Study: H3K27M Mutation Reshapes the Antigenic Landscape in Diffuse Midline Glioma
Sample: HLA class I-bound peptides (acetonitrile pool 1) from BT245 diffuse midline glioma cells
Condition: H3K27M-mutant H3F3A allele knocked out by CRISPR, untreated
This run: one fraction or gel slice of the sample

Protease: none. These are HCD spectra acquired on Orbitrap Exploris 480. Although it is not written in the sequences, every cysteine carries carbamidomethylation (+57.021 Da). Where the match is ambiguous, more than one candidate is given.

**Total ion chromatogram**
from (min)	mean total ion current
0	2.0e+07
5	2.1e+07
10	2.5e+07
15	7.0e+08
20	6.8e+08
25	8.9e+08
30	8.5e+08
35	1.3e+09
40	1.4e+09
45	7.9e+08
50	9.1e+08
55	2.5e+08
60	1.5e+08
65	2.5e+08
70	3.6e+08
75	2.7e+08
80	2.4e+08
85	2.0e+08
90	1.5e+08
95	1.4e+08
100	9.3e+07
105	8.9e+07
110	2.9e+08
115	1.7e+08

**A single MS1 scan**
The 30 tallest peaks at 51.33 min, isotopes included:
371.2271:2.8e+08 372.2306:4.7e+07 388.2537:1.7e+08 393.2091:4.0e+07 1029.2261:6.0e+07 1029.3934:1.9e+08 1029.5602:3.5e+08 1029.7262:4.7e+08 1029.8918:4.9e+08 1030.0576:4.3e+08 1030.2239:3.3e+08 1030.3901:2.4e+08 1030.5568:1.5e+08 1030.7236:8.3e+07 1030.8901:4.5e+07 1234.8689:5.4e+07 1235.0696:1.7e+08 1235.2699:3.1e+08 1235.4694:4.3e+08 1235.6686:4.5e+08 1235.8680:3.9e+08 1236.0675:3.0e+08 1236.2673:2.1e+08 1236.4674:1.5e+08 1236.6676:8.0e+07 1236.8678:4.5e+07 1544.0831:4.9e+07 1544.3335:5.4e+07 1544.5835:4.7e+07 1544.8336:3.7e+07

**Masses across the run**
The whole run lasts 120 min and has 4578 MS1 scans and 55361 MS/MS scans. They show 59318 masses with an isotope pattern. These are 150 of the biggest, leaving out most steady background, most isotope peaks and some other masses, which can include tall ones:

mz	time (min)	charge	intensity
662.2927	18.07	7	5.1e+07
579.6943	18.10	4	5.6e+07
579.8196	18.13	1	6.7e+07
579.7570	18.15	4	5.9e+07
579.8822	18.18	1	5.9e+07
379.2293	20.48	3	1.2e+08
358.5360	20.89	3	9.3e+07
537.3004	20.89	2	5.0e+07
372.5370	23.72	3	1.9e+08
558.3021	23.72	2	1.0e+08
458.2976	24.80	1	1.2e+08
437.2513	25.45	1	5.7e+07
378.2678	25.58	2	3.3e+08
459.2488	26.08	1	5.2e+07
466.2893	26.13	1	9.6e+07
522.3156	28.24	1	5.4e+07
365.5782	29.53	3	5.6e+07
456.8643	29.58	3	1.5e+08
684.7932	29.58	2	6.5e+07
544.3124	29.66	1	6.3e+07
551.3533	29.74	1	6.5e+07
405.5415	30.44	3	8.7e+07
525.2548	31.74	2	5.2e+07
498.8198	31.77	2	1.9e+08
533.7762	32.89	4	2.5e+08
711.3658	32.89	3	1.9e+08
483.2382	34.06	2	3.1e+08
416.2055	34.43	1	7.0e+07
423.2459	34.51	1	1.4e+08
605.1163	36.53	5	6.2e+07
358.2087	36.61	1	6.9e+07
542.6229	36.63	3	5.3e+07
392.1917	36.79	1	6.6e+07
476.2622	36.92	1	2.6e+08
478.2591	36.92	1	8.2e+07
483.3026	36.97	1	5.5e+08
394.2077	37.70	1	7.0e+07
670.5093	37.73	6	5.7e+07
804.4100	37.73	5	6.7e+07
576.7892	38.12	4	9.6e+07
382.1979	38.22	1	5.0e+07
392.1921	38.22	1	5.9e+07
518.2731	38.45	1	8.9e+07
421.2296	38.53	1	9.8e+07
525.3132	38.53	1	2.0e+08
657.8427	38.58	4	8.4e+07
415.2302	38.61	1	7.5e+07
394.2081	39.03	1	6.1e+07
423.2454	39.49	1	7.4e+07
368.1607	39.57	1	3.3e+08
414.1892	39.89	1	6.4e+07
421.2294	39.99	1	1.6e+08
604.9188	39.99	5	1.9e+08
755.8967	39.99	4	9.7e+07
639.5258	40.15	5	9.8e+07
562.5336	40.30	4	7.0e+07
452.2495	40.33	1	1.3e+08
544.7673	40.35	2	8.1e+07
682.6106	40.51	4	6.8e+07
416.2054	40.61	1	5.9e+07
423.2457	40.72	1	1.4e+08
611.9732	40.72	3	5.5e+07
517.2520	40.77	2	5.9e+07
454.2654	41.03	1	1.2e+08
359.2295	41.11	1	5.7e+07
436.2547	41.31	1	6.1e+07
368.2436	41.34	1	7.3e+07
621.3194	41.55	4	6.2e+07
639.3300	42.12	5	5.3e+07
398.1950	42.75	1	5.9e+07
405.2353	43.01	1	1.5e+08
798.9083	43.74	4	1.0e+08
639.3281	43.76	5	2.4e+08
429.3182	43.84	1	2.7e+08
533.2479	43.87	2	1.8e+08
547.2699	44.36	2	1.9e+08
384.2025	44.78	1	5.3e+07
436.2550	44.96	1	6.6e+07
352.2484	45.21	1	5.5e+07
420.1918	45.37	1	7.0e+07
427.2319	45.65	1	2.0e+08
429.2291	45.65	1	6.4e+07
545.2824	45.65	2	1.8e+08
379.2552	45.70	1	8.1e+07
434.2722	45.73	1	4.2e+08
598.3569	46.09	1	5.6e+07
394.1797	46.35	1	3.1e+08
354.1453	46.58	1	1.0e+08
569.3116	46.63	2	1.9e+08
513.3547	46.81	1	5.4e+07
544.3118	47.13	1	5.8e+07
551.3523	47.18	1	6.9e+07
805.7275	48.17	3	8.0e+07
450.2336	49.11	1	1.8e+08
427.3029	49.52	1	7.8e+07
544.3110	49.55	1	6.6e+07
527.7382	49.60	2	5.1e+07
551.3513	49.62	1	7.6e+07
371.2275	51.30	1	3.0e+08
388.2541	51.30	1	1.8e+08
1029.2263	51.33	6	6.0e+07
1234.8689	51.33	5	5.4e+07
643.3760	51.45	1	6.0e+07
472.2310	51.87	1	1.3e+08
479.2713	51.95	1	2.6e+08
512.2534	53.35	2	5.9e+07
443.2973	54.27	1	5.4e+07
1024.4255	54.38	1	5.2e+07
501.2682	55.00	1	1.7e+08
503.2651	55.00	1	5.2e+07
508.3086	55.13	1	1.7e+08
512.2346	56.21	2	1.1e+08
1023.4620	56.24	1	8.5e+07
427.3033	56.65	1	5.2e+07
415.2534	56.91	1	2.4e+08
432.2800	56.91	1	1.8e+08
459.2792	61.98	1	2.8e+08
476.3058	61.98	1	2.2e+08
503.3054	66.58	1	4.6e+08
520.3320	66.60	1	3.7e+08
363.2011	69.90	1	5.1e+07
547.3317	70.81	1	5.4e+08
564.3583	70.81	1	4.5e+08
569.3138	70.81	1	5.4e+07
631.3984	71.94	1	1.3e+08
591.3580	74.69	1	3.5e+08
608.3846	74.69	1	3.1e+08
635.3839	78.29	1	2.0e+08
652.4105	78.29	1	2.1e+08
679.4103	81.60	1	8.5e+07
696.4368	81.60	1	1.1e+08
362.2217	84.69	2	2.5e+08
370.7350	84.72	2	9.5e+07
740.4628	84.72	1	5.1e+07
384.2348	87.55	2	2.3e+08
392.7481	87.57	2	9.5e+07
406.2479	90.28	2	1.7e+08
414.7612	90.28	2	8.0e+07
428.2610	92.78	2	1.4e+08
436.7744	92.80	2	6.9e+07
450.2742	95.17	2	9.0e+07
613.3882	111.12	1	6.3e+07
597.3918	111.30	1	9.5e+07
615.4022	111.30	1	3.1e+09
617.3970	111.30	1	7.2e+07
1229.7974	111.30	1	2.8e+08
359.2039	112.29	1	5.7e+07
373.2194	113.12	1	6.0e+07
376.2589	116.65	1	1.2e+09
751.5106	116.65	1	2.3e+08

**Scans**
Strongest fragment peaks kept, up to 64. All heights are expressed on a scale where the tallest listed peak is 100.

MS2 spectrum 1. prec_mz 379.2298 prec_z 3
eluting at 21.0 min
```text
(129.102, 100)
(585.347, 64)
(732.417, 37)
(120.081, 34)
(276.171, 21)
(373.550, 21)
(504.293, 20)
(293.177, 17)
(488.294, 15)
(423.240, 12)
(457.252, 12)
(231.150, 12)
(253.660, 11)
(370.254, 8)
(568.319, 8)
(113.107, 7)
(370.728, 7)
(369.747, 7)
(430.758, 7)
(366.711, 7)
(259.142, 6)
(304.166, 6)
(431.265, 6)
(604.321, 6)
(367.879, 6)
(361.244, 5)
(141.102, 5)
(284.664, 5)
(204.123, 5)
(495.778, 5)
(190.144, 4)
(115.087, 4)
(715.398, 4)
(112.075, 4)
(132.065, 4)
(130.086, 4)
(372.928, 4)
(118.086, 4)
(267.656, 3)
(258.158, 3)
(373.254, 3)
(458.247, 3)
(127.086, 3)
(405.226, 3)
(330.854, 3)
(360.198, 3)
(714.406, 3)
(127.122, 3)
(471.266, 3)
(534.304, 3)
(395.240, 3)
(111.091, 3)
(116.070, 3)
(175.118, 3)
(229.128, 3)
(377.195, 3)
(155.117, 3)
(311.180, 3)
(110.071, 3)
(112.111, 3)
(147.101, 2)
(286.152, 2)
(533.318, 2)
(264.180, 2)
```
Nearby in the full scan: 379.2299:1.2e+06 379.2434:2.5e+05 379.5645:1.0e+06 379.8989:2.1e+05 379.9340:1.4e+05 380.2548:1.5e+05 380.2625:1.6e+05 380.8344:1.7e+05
Leading candidate: KFKFPGRQK (prob. 0.99)
Fragment matches: 488.294 is y4 | 585.347 is y5 | 293.177 is y5++ | 732.417 is y6 | 366.711 is y6++ | 430.758 is y7++ | 504.293 is y8++ | 276.171 is b2 | 129.102 is y1-H2O | 130.086 is y1-NH3 | 471.266 is y4-NH3 | 568.319 is y5-NH3 | 284.664 is y5-NH3++ | 495.778 is y8-NH3++ | 258.158 is b2-H2O | 259.142 is b2-NH3 | 533.318 is b4-H2O | 534.304 is b4-NH3 | 267.656 is b4-NH3++ | 373.550 is p-NH3+++ | 311.180 is int(PGR) | 423.240 is int(FKF) | 120.081 is imm. F

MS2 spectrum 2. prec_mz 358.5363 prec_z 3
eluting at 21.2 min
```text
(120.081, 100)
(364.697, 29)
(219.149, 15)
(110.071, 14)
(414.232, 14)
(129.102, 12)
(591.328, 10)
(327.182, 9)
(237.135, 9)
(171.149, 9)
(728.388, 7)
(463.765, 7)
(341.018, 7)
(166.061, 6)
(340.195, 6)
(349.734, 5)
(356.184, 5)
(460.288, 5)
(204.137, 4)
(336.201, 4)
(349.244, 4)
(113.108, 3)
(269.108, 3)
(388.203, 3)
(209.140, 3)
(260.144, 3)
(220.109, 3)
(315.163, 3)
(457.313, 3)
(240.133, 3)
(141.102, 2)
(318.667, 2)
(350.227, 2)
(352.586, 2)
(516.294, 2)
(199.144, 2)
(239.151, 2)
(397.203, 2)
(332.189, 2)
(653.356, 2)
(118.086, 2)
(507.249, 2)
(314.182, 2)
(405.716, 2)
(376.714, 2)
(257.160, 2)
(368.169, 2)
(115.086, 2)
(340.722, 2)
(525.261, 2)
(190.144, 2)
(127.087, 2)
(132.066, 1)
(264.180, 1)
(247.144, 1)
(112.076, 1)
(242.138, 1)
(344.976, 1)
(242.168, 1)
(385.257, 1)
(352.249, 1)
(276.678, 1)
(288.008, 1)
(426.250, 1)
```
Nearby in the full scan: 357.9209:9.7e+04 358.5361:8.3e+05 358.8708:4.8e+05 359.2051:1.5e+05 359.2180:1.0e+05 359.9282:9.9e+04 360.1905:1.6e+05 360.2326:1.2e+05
Leading candidate: FVVHMKQKG (prob. 0.99)
Fragment matches: 204.137 is y2 | 332.189 is y3 | 460.288 is y4 | 591.328 is y5 | 728.388 is y6 | 364.697 is y6++ | 414.232 is y7++ | 463.765 is y8++ | 247.144 is b2 | 242.138 is b4++ | 314.182 is y3-H2O | 315.163 is y3-NH3 | 356.184 is y6-NH3++ | 405.716 is y7-NH3++ | 219.149 is a2 | 171.149 is int(VV-CO) | 199.144 is int(VV) | 209.140 is int(VH-CO) | 237.135 is int(VH) | 257.160 is int(KQ) | 260.144 is int(MK) | 269.108 is int(HM) | 336.201 is int(VVH) | 385.257 is int(KQK) | 388.203 is int(MKQ) | 397.203 is int(HMK) | 516.294 is int(MKQK) | 525.261 is int(HMKQ) | 110.071 is imm. H | 120.081 is imm. F

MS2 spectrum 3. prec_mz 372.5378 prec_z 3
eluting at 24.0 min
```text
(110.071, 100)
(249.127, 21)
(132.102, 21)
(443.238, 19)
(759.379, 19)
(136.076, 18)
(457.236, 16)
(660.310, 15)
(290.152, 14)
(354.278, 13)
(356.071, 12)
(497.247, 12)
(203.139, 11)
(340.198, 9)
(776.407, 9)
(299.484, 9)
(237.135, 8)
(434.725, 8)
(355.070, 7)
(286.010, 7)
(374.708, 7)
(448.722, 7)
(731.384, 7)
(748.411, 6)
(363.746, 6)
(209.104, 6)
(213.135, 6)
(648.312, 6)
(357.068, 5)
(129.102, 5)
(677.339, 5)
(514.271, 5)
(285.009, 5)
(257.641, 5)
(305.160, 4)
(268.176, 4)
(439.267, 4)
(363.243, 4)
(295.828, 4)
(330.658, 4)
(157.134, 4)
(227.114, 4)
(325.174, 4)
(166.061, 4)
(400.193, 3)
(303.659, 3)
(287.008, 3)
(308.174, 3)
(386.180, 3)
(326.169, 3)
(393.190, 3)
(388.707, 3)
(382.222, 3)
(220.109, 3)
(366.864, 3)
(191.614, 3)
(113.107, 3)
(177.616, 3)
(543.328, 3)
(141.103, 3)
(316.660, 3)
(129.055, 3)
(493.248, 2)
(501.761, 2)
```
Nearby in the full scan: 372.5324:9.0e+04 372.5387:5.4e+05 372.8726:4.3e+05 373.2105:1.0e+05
Leading candidate: KRNDYVHAL (prob. 0.99)
Fragment matches: 132.102 is y1 | 203.139 is y2 | 340.198 is y3 | 439.267 is y4 | 514.271 is b4 | 257.641 is b4++ | 677.339 is b5 | 776.407 is b6 | 388.707 is b6++ | 457.236 is b7++ | 268.176 is b2-NH3 | 382.222 is b3-NH3 | 191.614 is b3-NH3++ | 497.247 is b4-NH3 | 249.127 is b4-NH3++ | 660.310 is b5-NH3 | 330.658 is b5-NH3++ | 759.379 is b6-NH3 | 448.722 is b7-NH3++ | 748.411 is a6 | 366.864 is p-NH3+++ | 209.104 is int(HA) | 237.135 is int(VH) | 308.174 is int(VHA) | 386.180 is int(RND) | 110.071 is imm. H | 136.076 is imm. Y

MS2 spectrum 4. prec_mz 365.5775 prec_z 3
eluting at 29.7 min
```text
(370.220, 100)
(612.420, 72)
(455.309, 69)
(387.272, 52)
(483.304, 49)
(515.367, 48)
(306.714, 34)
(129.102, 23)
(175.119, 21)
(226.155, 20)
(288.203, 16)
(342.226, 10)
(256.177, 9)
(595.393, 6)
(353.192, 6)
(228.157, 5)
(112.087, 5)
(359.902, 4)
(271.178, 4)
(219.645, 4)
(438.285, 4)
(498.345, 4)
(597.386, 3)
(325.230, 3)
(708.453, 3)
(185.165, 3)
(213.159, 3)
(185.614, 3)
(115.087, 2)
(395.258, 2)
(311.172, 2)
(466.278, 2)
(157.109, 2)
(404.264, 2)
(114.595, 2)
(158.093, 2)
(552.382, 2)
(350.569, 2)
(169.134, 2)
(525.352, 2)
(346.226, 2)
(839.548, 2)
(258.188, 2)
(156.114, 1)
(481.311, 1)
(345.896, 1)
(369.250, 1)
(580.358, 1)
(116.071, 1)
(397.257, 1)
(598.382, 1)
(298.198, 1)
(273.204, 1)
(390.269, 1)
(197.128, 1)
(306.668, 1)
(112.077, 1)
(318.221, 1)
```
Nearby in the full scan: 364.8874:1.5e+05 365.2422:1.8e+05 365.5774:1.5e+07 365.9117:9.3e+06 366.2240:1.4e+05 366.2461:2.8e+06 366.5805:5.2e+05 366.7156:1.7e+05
Leading candidate: RVNIPKVLR (prob. 0.99)
Fragment matches: 175.119 is y1 | 288.203 is y2 | 387.272 is y3 | 515.367 is y4 | 258.188 is y4++ | 612.420 is y5 | 306.714 is y5++ | 839.548 is y7 | 256.177 is b2 | 370.220 is b3 | 185.614 is b3++ | 483.304 is b4 | 580.358 is b5 | 708.453 is b6 | 404.264 is b7++ | 157.109 is y1-H2O | 158.093 is y1-NH3 | 271.178 is y2-NH3 | 498.345 is y4-NH3 | 595.393 is y5-NH3 | 298.198 is y5-NH3++ | 353.192 is b3-NH3 | 466.278 is b4-NH3 | 395.258 is b7-H2O++ | 342.226 is a3 | 455.309 is a4 | 359.902 is p-NH3+++ | 185.165 is int(VL-CO) | 213.159 is int(VL) | 226.155 is int(PK) | 112.087 is imm. R-NH3

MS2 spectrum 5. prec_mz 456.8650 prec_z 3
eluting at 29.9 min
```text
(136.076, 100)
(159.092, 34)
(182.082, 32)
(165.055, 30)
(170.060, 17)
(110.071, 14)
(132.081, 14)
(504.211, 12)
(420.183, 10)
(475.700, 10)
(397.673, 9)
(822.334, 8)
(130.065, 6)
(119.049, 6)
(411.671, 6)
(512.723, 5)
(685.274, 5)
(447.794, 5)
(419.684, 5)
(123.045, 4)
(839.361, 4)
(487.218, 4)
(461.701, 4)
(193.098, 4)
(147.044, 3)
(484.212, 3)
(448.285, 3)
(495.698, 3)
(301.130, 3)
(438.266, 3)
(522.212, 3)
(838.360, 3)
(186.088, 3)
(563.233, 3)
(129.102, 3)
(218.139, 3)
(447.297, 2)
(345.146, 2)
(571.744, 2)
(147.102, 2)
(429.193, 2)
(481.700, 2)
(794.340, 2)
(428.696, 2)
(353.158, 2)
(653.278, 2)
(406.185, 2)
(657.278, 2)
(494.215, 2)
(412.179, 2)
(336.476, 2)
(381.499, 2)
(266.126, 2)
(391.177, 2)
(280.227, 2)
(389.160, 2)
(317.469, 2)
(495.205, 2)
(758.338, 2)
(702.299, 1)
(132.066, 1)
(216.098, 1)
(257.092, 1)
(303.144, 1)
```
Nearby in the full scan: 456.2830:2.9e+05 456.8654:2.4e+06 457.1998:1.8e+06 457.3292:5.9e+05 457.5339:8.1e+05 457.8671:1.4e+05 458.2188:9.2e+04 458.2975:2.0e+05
Leading candidate: WSQHYHQGYY (prob. 0.99)
Fragment matches: 182.082 is y1 | 345.146 is y2 | 702.299 is b5 | 839.361 is b6 | 420.183 is b6++ | 484.212 is b7++ | 512.723 is b8++ | 522.212 is b4-NH3 | 685.274 is b5-NH3 | 822.334 is b6-NH3 | 411.671 is b6-NH3++ | 475.700 is b7-NH3++ | 504.211 is b8-NH3++ | 186.088 is int(QG) | 216.098 is int(SQ) | 266.126 is int(QH) | 301.130 is int(HY) | 353.158 is int(SQH) | 110.071 is imm. H | 136.076 is imm. Y | 159.092 is imm. W

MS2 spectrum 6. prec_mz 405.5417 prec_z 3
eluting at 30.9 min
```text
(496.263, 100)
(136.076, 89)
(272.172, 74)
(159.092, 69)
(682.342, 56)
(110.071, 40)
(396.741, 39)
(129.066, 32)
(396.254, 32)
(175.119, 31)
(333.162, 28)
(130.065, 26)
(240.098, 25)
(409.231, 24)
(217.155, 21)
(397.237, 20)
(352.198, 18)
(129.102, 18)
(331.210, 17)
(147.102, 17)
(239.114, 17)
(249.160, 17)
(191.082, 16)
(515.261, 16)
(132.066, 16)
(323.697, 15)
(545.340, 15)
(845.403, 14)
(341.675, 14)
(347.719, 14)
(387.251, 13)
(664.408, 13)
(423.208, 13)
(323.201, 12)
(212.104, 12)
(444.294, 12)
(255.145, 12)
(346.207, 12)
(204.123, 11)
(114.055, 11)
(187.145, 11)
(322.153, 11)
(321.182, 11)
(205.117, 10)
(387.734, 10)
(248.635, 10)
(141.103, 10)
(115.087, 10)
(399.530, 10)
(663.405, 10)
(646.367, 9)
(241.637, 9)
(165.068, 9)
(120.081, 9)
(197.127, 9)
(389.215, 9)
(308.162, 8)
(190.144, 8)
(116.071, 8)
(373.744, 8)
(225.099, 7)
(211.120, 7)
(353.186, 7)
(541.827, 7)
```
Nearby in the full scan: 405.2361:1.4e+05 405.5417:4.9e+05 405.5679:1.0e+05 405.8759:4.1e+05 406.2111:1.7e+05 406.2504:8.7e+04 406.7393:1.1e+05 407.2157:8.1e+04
Leading candidate: QQLYWSHPR (prob. 0.99)
Fragment matches: 175.119 is y1 | 272.172 is y2 | 409.231 is y3 | 205.117 is y3++ | 496.263 is y4 | 248.635 is y4++ | 682.342 is y5 | 341.675 is y5++ | 845.403 is y6 | 423.208 is y6++ | 255.145 is y2-NH3 | 333.162 is y5-NH3++ | 239.114 is b2-H2O | 240.098 is b2-NH3 | 352.198 is b3-H2O | 353.186 is b3-NH3 | 515.261 is b4-H2O | 225.099 is int(SH) | 322.153 is int(SHP) | 110.071 is imm. H | 136.076 is imm. Y | 159.092 is imm. W

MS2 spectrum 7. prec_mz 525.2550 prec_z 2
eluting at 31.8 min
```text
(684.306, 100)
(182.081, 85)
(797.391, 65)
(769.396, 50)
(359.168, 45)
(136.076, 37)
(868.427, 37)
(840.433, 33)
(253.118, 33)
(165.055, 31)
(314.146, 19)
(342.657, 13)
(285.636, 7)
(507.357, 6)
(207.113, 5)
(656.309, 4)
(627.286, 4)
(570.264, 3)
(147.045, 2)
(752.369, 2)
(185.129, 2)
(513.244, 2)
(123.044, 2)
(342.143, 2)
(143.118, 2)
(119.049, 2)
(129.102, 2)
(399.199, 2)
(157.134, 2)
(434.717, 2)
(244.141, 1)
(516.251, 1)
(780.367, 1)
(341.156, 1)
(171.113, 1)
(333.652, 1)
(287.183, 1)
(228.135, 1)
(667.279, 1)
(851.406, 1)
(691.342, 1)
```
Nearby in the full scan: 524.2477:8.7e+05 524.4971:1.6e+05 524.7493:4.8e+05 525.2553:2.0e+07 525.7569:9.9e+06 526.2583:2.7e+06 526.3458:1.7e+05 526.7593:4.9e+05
Leading candidate: RSDPGGGGLAY (prob. 0.99)
Fragment matches: 182.081 is y1 | 253.118 is y2 | 691.342 is y8 | 244.141 is b2 | 359.168 is b3 | 513.244 is b5 | 570.264 is b6 | 285.636 is b6++ | 627.286 is b7 | 314.146 is b7++ | 684.306 is b8 | 342.657 is b8++ | 797.391 is b9 | 399.199 is b9++ | 868.427 is b10 | 434.717 is b10++ | 341.156 is b3-H2O | 342.143 is b3-NH3 | 667.279 is b8-NH3 | 333.652 is b8-H2O++ | 780.367 is b9-NH3 | 851.406 is b10-NH3 | 656.309 is a8 | 769.396 is a9 | 840.433 is a10 | 516.251 is p-H2O++ | 143.118 is int(GL-CO) | 157.134 is int(LA-CO) | 171.113 is int(GL) | 185.129 is int(LA) | 228.135 is int(GGL) | 136.076 is imm. Y

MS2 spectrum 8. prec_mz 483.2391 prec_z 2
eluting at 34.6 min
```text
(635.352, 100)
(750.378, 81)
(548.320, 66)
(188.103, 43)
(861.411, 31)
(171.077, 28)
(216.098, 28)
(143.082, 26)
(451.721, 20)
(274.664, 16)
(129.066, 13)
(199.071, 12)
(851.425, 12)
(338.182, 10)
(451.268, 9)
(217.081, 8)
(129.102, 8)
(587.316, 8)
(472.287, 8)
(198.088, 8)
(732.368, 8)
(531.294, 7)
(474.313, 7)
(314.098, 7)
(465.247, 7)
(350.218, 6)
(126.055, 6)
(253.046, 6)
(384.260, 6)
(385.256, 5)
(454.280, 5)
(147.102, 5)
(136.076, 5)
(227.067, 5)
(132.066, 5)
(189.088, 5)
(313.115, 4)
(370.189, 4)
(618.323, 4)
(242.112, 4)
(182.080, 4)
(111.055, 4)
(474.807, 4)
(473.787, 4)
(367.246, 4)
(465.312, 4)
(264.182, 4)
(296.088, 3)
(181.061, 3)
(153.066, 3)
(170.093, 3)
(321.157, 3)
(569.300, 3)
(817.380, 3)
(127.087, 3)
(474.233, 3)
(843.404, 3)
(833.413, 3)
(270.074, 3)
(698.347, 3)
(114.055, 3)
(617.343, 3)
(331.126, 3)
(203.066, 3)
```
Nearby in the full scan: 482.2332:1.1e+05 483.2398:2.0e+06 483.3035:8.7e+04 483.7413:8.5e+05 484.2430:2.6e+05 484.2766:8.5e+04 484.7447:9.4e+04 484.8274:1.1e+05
Leading candidate: NTDSPLRY (prob. 0.99)
Fragment matches: 182.080 is y1 | 338.182 is y2 | 451.268 is y3 | 548.320 is y4 | 274.664 is y4++ | 635.352 is y5 | 750.378 is y6 | 851.425 is y7 | 216.098 is b2 | 331.126 is b3 | 321.157 is y2-NH3 | 531.294 is y4-NH3 | 617.343 is y5-H2O | 618.323 is y5-NH3 | 732.368 is y6-H2O | 833.413 is y7-H2O | 198.088 is b2-H2O | 199.071 is b2-NH3 | 313.115 is b3-H2O | 314.098 is b3-NH3 | 188.103 is a2 | 474.233 is p-H2O++ | 189.088 is int(TD-CO) | 203.066 is int(DS) | 217.081 is int(TD) | 367.246 is int(PLR) | 454.280 is int(SPLR) | 136.076 is imm. Y

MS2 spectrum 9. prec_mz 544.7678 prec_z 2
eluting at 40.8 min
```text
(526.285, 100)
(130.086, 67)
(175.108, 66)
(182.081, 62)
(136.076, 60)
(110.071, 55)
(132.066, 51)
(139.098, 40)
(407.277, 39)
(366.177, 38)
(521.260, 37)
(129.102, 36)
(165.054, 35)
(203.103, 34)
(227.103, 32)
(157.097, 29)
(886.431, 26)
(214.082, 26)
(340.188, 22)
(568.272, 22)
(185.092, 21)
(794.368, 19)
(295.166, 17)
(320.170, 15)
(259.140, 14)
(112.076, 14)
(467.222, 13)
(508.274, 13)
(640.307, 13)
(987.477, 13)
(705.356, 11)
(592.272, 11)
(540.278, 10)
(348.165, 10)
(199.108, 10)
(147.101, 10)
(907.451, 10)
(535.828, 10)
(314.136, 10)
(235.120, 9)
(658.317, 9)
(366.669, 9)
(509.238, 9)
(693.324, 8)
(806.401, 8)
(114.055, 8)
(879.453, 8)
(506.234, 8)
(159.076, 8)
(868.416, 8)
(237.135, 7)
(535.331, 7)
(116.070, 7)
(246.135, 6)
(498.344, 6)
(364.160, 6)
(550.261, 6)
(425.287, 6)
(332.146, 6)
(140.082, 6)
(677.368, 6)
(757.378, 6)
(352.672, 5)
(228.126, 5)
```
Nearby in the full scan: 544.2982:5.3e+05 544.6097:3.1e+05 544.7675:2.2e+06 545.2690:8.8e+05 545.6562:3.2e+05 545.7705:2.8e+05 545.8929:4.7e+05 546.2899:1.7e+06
Leading candidate: TTEVHPELY (prob. 0.99)
Fragment matches: 182.081 is y1 | 295.166 is y2 | 521.260 is y4 | 658.317 is y5 | 886.431 is y7 | 987.477 is y8 | 203.103 is b2 | 332.146 is b3 | 568.272 is b5 | 794.368 is b7 | 907.451 is b8 | 640.307 is y5-H2O | 868.416 is y7-H2O | 185.092 is b2-H2O | 314.136 is b3-H2O | 550.261 is b5-H2O | 175.108 is a2 | 540.278 is a5 | 879.453 is a8 | 340.188 is int(PEL) | 348.165 is int(EVH-H2O) | 364.160 is int(HPE) | 366.177 is int(EVH) | 467.222 is int(TEVH) | 110.071 is imm. H | 136.076 is imm. Y

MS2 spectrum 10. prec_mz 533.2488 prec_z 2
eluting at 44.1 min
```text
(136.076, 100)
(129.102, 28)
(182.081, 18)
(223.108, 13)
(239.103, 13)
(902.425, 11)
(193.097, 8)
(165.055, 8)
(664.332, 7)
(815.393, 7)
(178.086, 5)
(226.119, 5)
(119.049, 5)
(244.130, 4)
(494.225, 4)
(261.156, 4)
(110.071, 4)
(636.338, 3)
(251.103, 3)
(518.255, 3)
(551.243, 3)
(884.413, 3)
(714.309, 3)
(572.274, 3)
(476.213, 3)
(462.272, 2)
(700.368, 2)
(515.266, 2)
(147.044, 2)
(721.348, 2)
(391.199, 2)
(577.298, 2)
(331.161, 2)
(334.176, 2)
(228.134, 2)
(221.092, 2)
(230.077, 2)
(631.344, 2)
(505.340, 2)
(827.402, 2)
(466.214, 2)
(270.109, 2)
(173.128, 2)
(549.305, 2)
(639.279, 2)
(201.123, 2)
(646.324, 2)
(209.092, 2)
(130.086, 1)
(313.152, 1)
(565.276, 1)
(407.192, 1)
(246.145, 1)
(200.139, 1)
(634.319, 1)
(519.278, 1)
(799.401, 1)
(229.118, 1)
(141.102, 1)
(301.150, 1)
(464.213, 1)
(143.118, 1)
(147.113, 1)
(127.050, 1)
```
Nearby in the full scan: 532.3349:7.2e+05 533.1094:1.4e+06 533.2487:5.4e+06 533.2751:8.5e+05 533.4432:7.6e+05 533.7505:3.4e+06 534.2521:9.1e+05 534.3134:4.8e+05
Leading candidate: YSDKYGLGY (prob. 0.99)
Fragment matches: 182.081 is y1 | 239.103 is y2 | 572.274 is y5 | 700.368 is y6 | 815.393 is y7 | 902.425 is y8 | 251.103 is b2 | 494.225 is b4 | 714.309 is b6 | 884.413 is b8 | 221.092 is y2-H2O | 334.176 is y3-H2O | 391.199 is y4-H2O | 476.213 is b4-H2O | 639.279 is b5-H2O | 223.108 is a2 | 228.134 is int(GLG) | 244.130 is int(DK) | 313.152 is int(SDK-H2O) | 331.161 is int(SDK) | 407.192 is int(DKY) | 462.272 is int(KYGL) | 464.213 is int(DKYG) | 136.076 is imm. Y

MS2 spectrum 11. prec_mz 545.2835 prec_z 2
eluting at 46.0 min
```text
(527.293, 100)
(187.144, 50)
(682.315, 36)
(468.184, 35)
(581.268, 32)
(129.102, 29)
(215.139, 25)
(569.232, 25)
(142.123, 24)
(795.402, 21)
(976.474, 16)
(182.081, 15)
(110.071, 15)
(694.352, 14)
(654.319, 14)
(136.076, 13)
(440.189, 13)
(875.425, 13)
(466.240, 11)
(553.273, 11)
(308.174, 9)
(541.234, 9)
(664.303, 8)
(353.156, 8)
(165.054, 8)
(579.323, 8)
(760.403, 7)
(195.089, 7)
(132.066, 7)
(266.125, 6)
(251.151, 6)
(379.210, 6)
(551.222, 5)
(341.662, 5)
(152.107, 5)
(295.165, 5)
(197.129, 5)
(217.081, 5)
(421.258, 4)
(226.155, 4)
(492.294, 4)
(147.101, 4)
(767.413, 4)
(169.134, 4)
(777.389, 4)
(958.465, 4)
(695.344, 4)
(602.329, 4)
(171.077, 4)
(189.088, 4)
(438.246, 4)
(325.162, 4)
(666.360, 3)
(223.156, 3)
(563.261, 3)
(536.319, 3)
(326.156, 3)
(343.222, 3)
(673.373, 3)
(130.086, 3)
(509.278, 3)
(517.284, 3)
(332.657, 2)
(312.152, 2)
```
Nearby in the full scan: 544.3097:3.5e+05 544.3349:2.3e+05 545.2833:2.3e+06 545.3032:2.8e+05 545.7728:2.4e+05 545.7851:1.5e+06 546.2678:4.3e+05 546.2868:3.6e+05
Leading candidate: ITDSAGHILY (prob. 0.99)
Fragment matches: 182.081 is y1 | 295.165 is y2 | 602.329 is y5 | 673.373 is y6 | 760.403 is y7 | 875.425 is y8 | 976.474 is y9 | 215.139 is b2 | 682.315 is b7 | 341.662 is b7++ | 795.402 is b8 | 958.465 is y9-H2O | 197.129 is b2-H2O | 312.152 is b3-H2O | 664.303 is b7-H2O | 332.657 is b7-H2O++ | 777.389 is b8-H2O | 187.144 is a2 | 654.319 is a7 | 266.125 is int(AGH) | 308.174 is int(GHI) | 353.156 is int(SAGH) | 379.210 is int(AGHI) | 421.258 is int(GHIL) | 110.071 is imm. H | 136.076 is imm. Y

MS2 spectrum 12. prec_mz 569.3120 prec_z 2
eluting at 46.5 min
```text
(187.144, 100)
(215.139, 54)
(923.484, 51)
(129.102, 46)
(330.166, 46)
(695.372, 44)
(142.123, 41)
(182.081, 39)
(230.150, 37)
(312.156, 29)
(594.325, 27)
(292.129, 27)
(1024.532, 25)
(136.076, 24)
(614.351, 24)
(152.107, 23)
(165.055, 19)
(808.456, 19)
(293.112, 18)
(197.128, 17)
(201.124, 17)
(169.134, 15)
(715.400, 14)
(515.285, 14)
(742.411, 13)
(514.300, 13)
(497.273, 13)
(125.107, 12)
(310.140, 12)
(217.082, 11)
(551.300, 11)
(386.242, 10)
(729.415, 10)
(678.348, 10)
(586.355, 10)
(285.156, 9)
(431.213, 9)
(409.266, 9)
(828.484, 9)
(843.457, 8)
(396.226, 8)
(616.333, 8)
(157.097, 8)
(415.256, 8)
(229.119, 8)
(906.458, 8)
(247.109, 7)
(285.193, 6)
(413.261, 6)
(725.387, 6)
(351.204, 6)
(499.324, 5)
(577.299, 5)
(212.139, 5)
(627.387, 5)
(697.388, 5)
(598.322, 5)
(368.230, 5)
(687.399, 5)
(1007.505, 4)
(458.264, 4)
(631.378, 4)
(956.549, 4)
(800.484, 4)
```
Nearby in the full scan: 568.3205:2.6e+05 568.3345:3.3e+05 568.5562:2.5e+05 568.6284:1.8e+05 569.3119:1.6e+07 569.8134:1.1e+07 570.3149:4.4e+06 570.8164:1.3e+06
Leading candidate: LTDITKGVQY (prob. 0.99)
Fragment matches: 182.081 is y1 | 310.140 is y2 | 594.325 is y5 | 695.372 is y6 | 808.456 is y7 | 923.484 is y8 | 1024.532 is y9 | 215.139 is b2 | 330.166 is b3 | 729.415 is b7 | 828.484 is b8 | 956.549 is b9 | 292.129 is y2-H2O | 293.112 is y2-NH3 | 577.299 is y5-NH3 | 678.348 is y6-NH3 | 906.458 is y8-NH3 | 1007.505 is y9-NH3 | 197.128 is b2-H2O | 312.156 is b3-H2O | 187.144 is a2 | 800.484 is a8 | 129.102 is int(GV-CO) | 157.097 is int(GV) | 201.124 is int(DI-CO) | 212.139 is int(TK-H2O) | 217.082 is int(TD) | 229.119 is int(DI) | 230.150 is int(TK) | 285.156 is int(GVQ) | 285.193 is int(KGV) | 386.242 is int(TKGV) | 431.213 is int(TDIT) | 458.264 is int(DITK) | 136.076 is imm. Y

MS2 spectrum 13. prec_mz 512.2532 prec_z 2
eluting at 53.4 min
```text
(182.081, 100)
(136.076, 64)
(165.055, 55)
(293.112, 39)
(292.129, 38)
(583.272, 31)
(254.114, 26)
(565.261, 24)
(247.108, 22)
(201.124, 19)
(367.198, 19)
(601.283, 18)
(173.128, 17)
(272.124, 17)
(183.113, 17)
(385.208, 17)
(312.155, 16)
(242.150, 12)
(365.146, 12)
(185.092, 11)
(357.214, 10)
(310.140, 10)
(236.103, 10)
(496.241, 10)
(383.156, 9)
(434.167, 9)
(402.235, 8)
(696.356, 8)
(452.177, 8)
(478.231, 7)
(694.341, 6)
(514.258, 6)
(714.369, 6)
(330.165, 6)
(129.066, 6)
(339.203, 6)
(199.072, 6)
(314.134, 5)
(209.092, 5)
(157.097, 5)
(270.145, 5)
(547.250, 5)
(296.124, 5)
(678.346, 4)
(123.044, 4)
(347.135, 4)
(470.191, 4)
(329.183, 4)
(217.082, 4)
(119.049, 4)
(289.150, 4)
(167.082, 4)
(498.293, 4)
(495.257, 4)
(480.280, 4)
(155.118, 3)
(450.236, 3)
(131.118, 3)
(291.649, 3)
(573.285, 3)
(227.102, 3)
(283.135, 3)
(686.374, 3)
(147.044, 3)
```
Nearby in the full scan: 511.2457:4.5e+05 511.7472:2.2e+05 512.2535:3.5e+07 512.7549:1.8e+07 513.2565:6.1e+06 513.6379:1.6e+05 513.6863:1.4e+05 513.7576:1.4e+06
Leading candidate: LSEPSSLQY (prob. 0.99)
Fragment matches: 182.081 is y1 | 310.140 is y2 | 694.341 is y6 | 201.124 is b2 | 330.165 is b3 | 601.283 is b6 | 714.369 is b7 | 292.129 is y2-H2O | 293.112 is y2-NH3 | 183.113 is b2-H2O | 312.155 is b3-H2O | 496.241 is b5-H2O | 583.272 is b6-H2O | 696.356 is b7-H2O | 173.128 is a2 | 573.285 is a6 | 686.374 is a7 | 157.097 is int(PS-CO) | 167.082 is int(PS-H2O) | 185.092 is int(PS) | 199.072 is int(SE-H2O) | 209.092 is int(EP-H2O) | 217.082 is int(SE) | 227.102 is int(EP) | 242.150 is int(LQ) | 254.114 is int(PSS-H2O) | 272.124 is int(PSS) | 296.124 is int(SEP-H2O) | 314.134 is int(SEP) | 329.183 is int(SLQ) | 385.208 is int(PSSL) | 136.076 is imm. Y

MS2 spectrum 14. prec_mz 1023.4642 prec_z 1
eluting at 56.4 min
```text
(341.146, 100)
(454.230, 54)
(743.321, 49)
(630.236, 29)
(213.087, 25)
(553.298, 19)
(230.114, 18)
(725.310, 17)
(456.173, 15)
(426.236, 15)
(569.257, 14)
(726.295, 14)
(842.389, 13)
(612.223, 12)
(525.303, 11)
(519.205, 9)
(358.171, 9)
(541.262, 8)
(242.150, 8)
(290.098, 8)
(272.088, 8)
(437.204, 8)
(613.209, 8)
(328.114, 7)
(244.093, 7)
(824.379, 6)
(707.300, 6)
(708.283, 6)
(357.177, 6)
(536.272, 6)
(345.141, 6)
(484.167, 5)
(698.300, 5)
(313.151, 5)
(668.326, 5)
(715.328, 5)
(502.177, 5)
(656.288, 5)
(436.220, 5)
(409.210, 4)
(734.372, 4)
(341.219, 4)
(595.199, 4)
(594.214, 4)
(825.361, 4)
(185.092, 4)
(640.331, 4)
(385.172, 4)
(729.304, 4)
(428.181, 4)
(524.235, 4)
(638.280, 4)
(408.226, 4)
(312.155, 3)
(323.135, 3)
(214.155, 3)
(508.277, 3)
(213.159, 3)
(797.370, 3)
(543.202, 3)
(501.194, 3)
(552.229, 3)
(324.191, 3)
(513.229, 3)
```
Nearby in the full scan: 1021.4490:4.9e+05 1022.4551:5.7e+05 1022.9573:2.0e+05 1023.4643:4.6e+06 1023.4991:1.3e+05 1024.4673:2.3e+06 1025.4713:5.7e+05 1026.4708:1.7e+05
Leading candidate: SSDPDQLVY (prob. 0.99)
Fragment matches: 734.372 is y6 | 290.098 is b3 | 502.177 is b5 | 630.236 is b6 | 743.321 is b7 | 842.389 is b8 | 484.167 is b5-H2O | 612.223 is b6-H2O | 613.209 is b6-NH3 | 725.310 is b7-H2O | 726.295 is b7-NH3 | 824.379 is b8-H2O | 825.361 is b8-NH3 | 715.328 is a7 | 328.114 is int(DPD) | 341.146 is int(PDQ) | 341.219 is int(QLV) | 357.177 is int(DQL) | 454.230 is int(PDQL) | 456.173 is int(DPDQ) | 553.298 is int(PDQLV)

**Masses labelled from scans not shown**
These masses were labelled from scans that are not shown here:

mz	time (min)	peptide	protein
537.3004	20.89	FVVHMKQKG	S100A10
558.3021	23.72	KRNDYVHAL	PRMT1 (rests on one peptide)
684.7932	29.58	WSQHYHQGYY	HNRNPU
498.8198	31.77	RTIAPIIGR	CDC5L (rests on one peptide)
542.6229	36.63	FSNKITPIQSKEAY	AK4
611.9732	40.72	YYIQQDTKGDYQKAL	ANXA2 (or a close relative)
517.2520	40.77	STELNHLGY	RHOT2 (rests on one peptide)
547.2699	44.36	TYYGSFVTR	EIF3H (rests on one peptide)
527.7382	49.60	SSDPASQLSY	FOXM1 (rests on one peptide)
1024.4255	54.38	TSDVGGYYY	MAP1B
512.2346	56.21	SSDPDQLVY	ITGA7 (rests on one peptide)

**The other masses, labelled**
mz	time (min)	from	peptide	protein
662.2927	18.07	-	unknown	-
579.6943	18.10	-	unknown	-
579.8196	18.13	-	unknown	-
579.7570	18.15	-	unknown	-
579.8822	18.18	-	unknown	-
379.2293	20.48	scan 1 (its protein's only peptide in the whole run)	KFKFPGRQK	RPL10L (or a close relative) (rests on one peptide)
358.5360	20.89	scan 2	FVVHMKQKG	S100A10
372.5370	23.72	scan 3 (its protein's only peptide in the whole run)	KRNDYVHAL	PRMT1 (rests on one peptide)
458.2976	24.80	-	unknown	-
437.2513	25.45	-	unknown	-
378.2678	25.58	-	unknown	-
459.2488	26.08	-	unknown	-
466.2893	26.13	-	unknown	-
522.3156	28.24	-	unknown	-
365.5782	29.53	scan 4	RVNIPKVLR	CLTC (or a close relative)
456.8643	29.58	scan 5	WSQHYHQGYY	HNRNPU
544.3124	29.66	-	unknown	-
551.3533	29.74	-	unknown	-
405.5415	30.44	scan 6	QQLYWSHPR	RPS29
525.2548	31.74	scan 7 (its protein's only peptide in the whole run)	RSDPGGGGLAY	MEX3B (rests on one peptide)
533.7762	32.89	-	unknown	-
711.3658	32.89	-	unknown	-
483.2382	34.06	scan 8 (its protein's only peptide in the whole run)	NTDSPLRY	RPSA2 (or a close relative) (rests on one peptide)
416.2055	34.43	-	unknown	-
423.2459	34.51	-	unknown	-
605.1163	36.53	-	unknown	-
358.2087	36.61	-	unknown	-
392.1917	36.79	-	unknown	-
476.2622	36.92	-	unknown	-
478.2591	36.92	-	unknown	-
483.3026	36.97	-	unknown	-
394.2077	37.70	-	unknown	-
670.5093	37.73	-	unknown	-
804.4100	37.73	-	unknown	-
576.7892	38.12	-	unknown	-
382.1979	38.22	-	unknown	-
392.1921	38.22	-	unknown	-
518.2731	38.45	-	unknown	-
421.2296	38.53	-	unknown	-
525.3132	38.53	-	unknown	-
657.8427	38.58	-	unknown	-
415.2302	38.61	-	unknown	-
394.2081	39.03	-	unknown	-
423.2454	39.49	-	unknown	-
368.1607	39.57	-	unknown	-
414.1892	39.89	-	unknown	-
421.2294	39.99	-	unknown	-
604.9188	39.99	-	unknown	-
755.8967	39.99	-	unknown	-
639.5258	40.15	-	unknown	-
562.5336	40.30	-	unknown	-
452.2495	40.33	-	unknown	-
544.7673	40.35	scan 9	TTEVHPELY	ERGIC3
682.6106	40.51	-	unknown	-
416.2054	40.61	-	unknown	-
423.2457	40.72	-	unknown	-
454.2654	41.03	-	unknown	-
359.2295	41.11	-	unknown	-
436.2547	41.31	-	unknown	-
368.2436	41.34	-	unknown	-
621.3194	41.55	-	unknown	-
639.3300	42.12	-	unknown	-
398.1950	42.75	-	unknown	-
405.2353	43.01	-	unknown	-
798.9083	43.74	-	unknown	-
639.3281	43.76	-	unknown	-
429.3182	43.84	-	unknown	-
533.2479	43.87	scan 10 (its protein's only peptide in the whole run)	YSDKYGLGY	PLK1 (rests on one peptide)
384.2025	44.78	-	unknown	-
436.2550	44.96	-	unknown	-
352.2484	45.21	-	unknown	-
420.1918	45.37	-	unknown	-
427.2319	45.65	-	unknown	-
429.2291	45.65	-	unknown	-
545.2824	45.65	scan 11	ITDSAGHILY	TMED10
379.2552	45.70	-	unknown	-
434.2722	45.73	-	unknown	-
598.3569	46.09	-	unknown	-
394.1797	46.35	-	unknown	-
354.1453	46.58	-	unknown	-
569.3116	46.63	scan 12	LTDITKGVQY	EEF2
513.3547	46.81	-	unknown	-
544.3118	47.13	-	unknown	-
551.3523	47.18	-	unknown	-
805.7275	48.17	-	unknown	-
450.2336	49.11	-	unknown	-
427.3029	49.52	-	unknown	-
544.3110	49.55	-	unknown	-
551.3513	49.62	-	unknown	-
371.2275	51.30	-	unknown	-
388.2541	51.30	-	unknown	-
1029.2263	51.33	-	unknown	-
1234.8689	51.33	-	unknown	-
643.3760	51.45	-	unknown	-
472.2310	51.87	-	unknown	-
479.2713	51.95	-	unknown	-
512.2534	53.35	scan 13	LSEPSSLQY	HMGCR
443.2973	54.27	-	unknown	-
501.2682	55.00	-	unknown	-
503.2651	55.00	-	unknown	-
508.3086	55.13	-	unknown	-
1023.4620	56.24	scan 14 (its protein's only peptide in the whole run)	SSDPDQLVY	ITGA7 (rests on one peptide)
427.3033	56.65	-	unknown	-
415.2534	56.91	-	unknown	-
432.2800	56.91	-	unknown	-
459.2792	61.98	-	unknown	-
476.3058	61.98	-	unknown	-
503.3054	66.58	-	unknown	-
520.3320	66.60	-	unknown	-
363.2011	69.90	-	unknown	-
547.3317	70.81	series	probably an ethoxylated polymer, in a series 44.026 Da apart in neutral mass	-
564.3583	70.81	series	probably an ethoxylated polymer, in a series 44.026 Da apart in neutral mass	-
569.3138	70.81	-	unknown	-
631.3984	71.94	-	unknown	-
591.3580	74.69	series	probably an ethoxylated polymer, in a series 44.026 Da apart in neutral mass	-
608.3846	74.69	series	probably an ethoxylated polymer, in a series 44.026 Da apart in neutral mass	-
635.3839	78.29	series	probably an ethoxylated polymer, in a series 44.026 Da apart in neutral mass	-
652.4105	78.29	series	probably an ethoxylated polymer, in a series 44.026 Da apart in neutral mass	-
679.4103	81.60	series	probably an ethoxylated polymer, in a series 44.026 Da apart in neutral mass	-
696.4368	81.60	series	probably an ethoxylated polymer, in a series 44.026 Da apart in neutral mass	-
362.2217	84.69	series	probably an ethoxylated polymer, in a series 44.026 Da apart in neutral mass	-
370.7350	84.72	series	probably an ethoxylated polymer, in a series 44.026 Da apart in neutral mass	-
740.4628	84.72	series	probably an ethoxylated polymer, in a series 44.026 Da apart in neutral mass	-
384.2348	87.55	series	probably an ethoxylated polymer, in a series 44.026 Da apart in neutral mass	-
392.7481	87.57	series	probably an ethoxylated polymer, in a series 44.026 Da apart in neutral mass	-
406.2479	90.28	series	probably an ethoxylated polymer, in a series 44.026 Da apart in neutral mass	-
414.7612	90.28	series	probably an ethoxylated polymer, in a series 44.026 Da apart in neutral mass	-
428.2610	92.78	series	probably an ethoxylated polymer, in a series 44.026 Da apart in neutral mass	-
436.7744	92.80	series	probably an ethoxylated polymer, in a series 44.026 Da apart in neutral mass	-
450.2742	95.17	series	probably an ethoxylated polymer, in a series 44.026 Da apart in neutral mass	-
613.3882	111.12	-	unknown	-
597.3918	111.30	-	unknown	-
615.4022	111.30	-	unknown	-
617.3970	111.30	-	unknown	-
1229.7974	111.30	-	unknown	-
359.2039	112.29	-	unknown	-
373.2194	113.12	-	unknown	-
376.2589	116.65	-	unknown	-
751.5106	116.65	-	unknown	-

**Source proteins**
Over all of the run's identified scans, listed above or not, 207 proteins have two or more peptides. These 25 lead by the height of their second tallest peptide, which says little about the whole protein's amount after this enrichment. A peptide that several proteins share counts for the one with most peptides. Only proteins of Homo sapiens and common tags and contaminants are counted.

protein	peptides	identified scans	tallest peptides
Protein S100-A10 (S100A10, P60903)	10	38	9.3e+07 4.7e+07 2.5e+07
Clathrin heavy chain 1 (CLTC, Q00610)	4	19	5.6e+07 2.1e+07 1.6e+07
Band 4.1-like protein 2 (EPB41L2, O43491)	48	66	4.9e+07 2.0e+07 1.0e+07
Stathmin (STMN1, P16949)	16	25	1.8e+07 1.3e+07 5.5e+06
X-ray repair cross-complementing protein 5 (XRCC5, P13010)	3	8	1.4e+07 1.2e+07 5.0e+05
Vimentin (VIM, P08670)	40	58	1.4e+07 9.9e+06 8.7e+06
Annexin A2 (ANXA2, P07355)	14	26	5.5e+07 7.8e+06 3.9e+06
DDB1- and CUL4-associated factor 13 (DCAF13, Q9NV06)	3	7	9.2e+06 7.8e+06 0
Zinc finger protein 627 (ZNF627, Q7L945) (or a close relative)	3	6	1.7e+07 7.2e+06 1.4e+06
Selenoprotein M (SELENOM, Q8WWX9)	3	7	8.0e+06 6.5e+06 4.3e+05
Cyclin-dependent kinases regulatory subunit 2 (CKS2, P33552)	3	7	2.9e+07 6.3e+06 7.1e+05
ATP-citrate synthase (ACLY, P53396)	7	16	1.0e+08 6.2e+06 5.1e+06
Bcl-2-associated transcription factor 1 (BCLAF1, Q9NYF8)	2	7	3.8e+07 5.5e+06
CD44 antigen (CD44, P16070)	13	18	8.5e+06 5.3e+06 5.2e+06
Cytosolic purine 5'-nucleotidase (NT5C2, P49902)	2	5	5.5e+06 5.1e+06
Cytochrome c oxidase subunit 7A2-like, mitochondrial (COX7A2L, O14548)	2	6	6.7e+06 4.8e+06
Proliferating cell nuclear antigen (PCNA, P12004)	2	9	1.2e+07 4.7e+06
DNA replication licensing factor MCM4 (MCM4, P33991)	2	8	2.8e+07 4.7e+06
Calponin-3 (CNN3, Q15417)	23	41	1.2e+07 4.6e+06 2.2e+06
Immunoglobulin G-binding protein A (spa, P38507, Staphylococcus aureus), a common contaminant	17	32	1.5e+07 4.5e+06 3.1e+06
Endoplasmic reticulum-Golgi intermediate compartment protein 3 (ERGIC3, Q9Y282)	2	7	8.1e+07 4.0e+06
Large ribosomal subunit protein eL22 (RPL22, P35268)	4	6	6.3e+06 3.9e+06 4.9e+05
Prohibitin-2 (PHB2, Q99623)	2	11	1.8e+07 3.8e+06
V-type proton ATPase subunit G 1 (ATP6V1G1, O75348)	2	7	1.2e+07 3.8e+06
ADP/ATP translocase 2 (SLC25A5, P05141)	2	4	4.1e+06 3.8e+06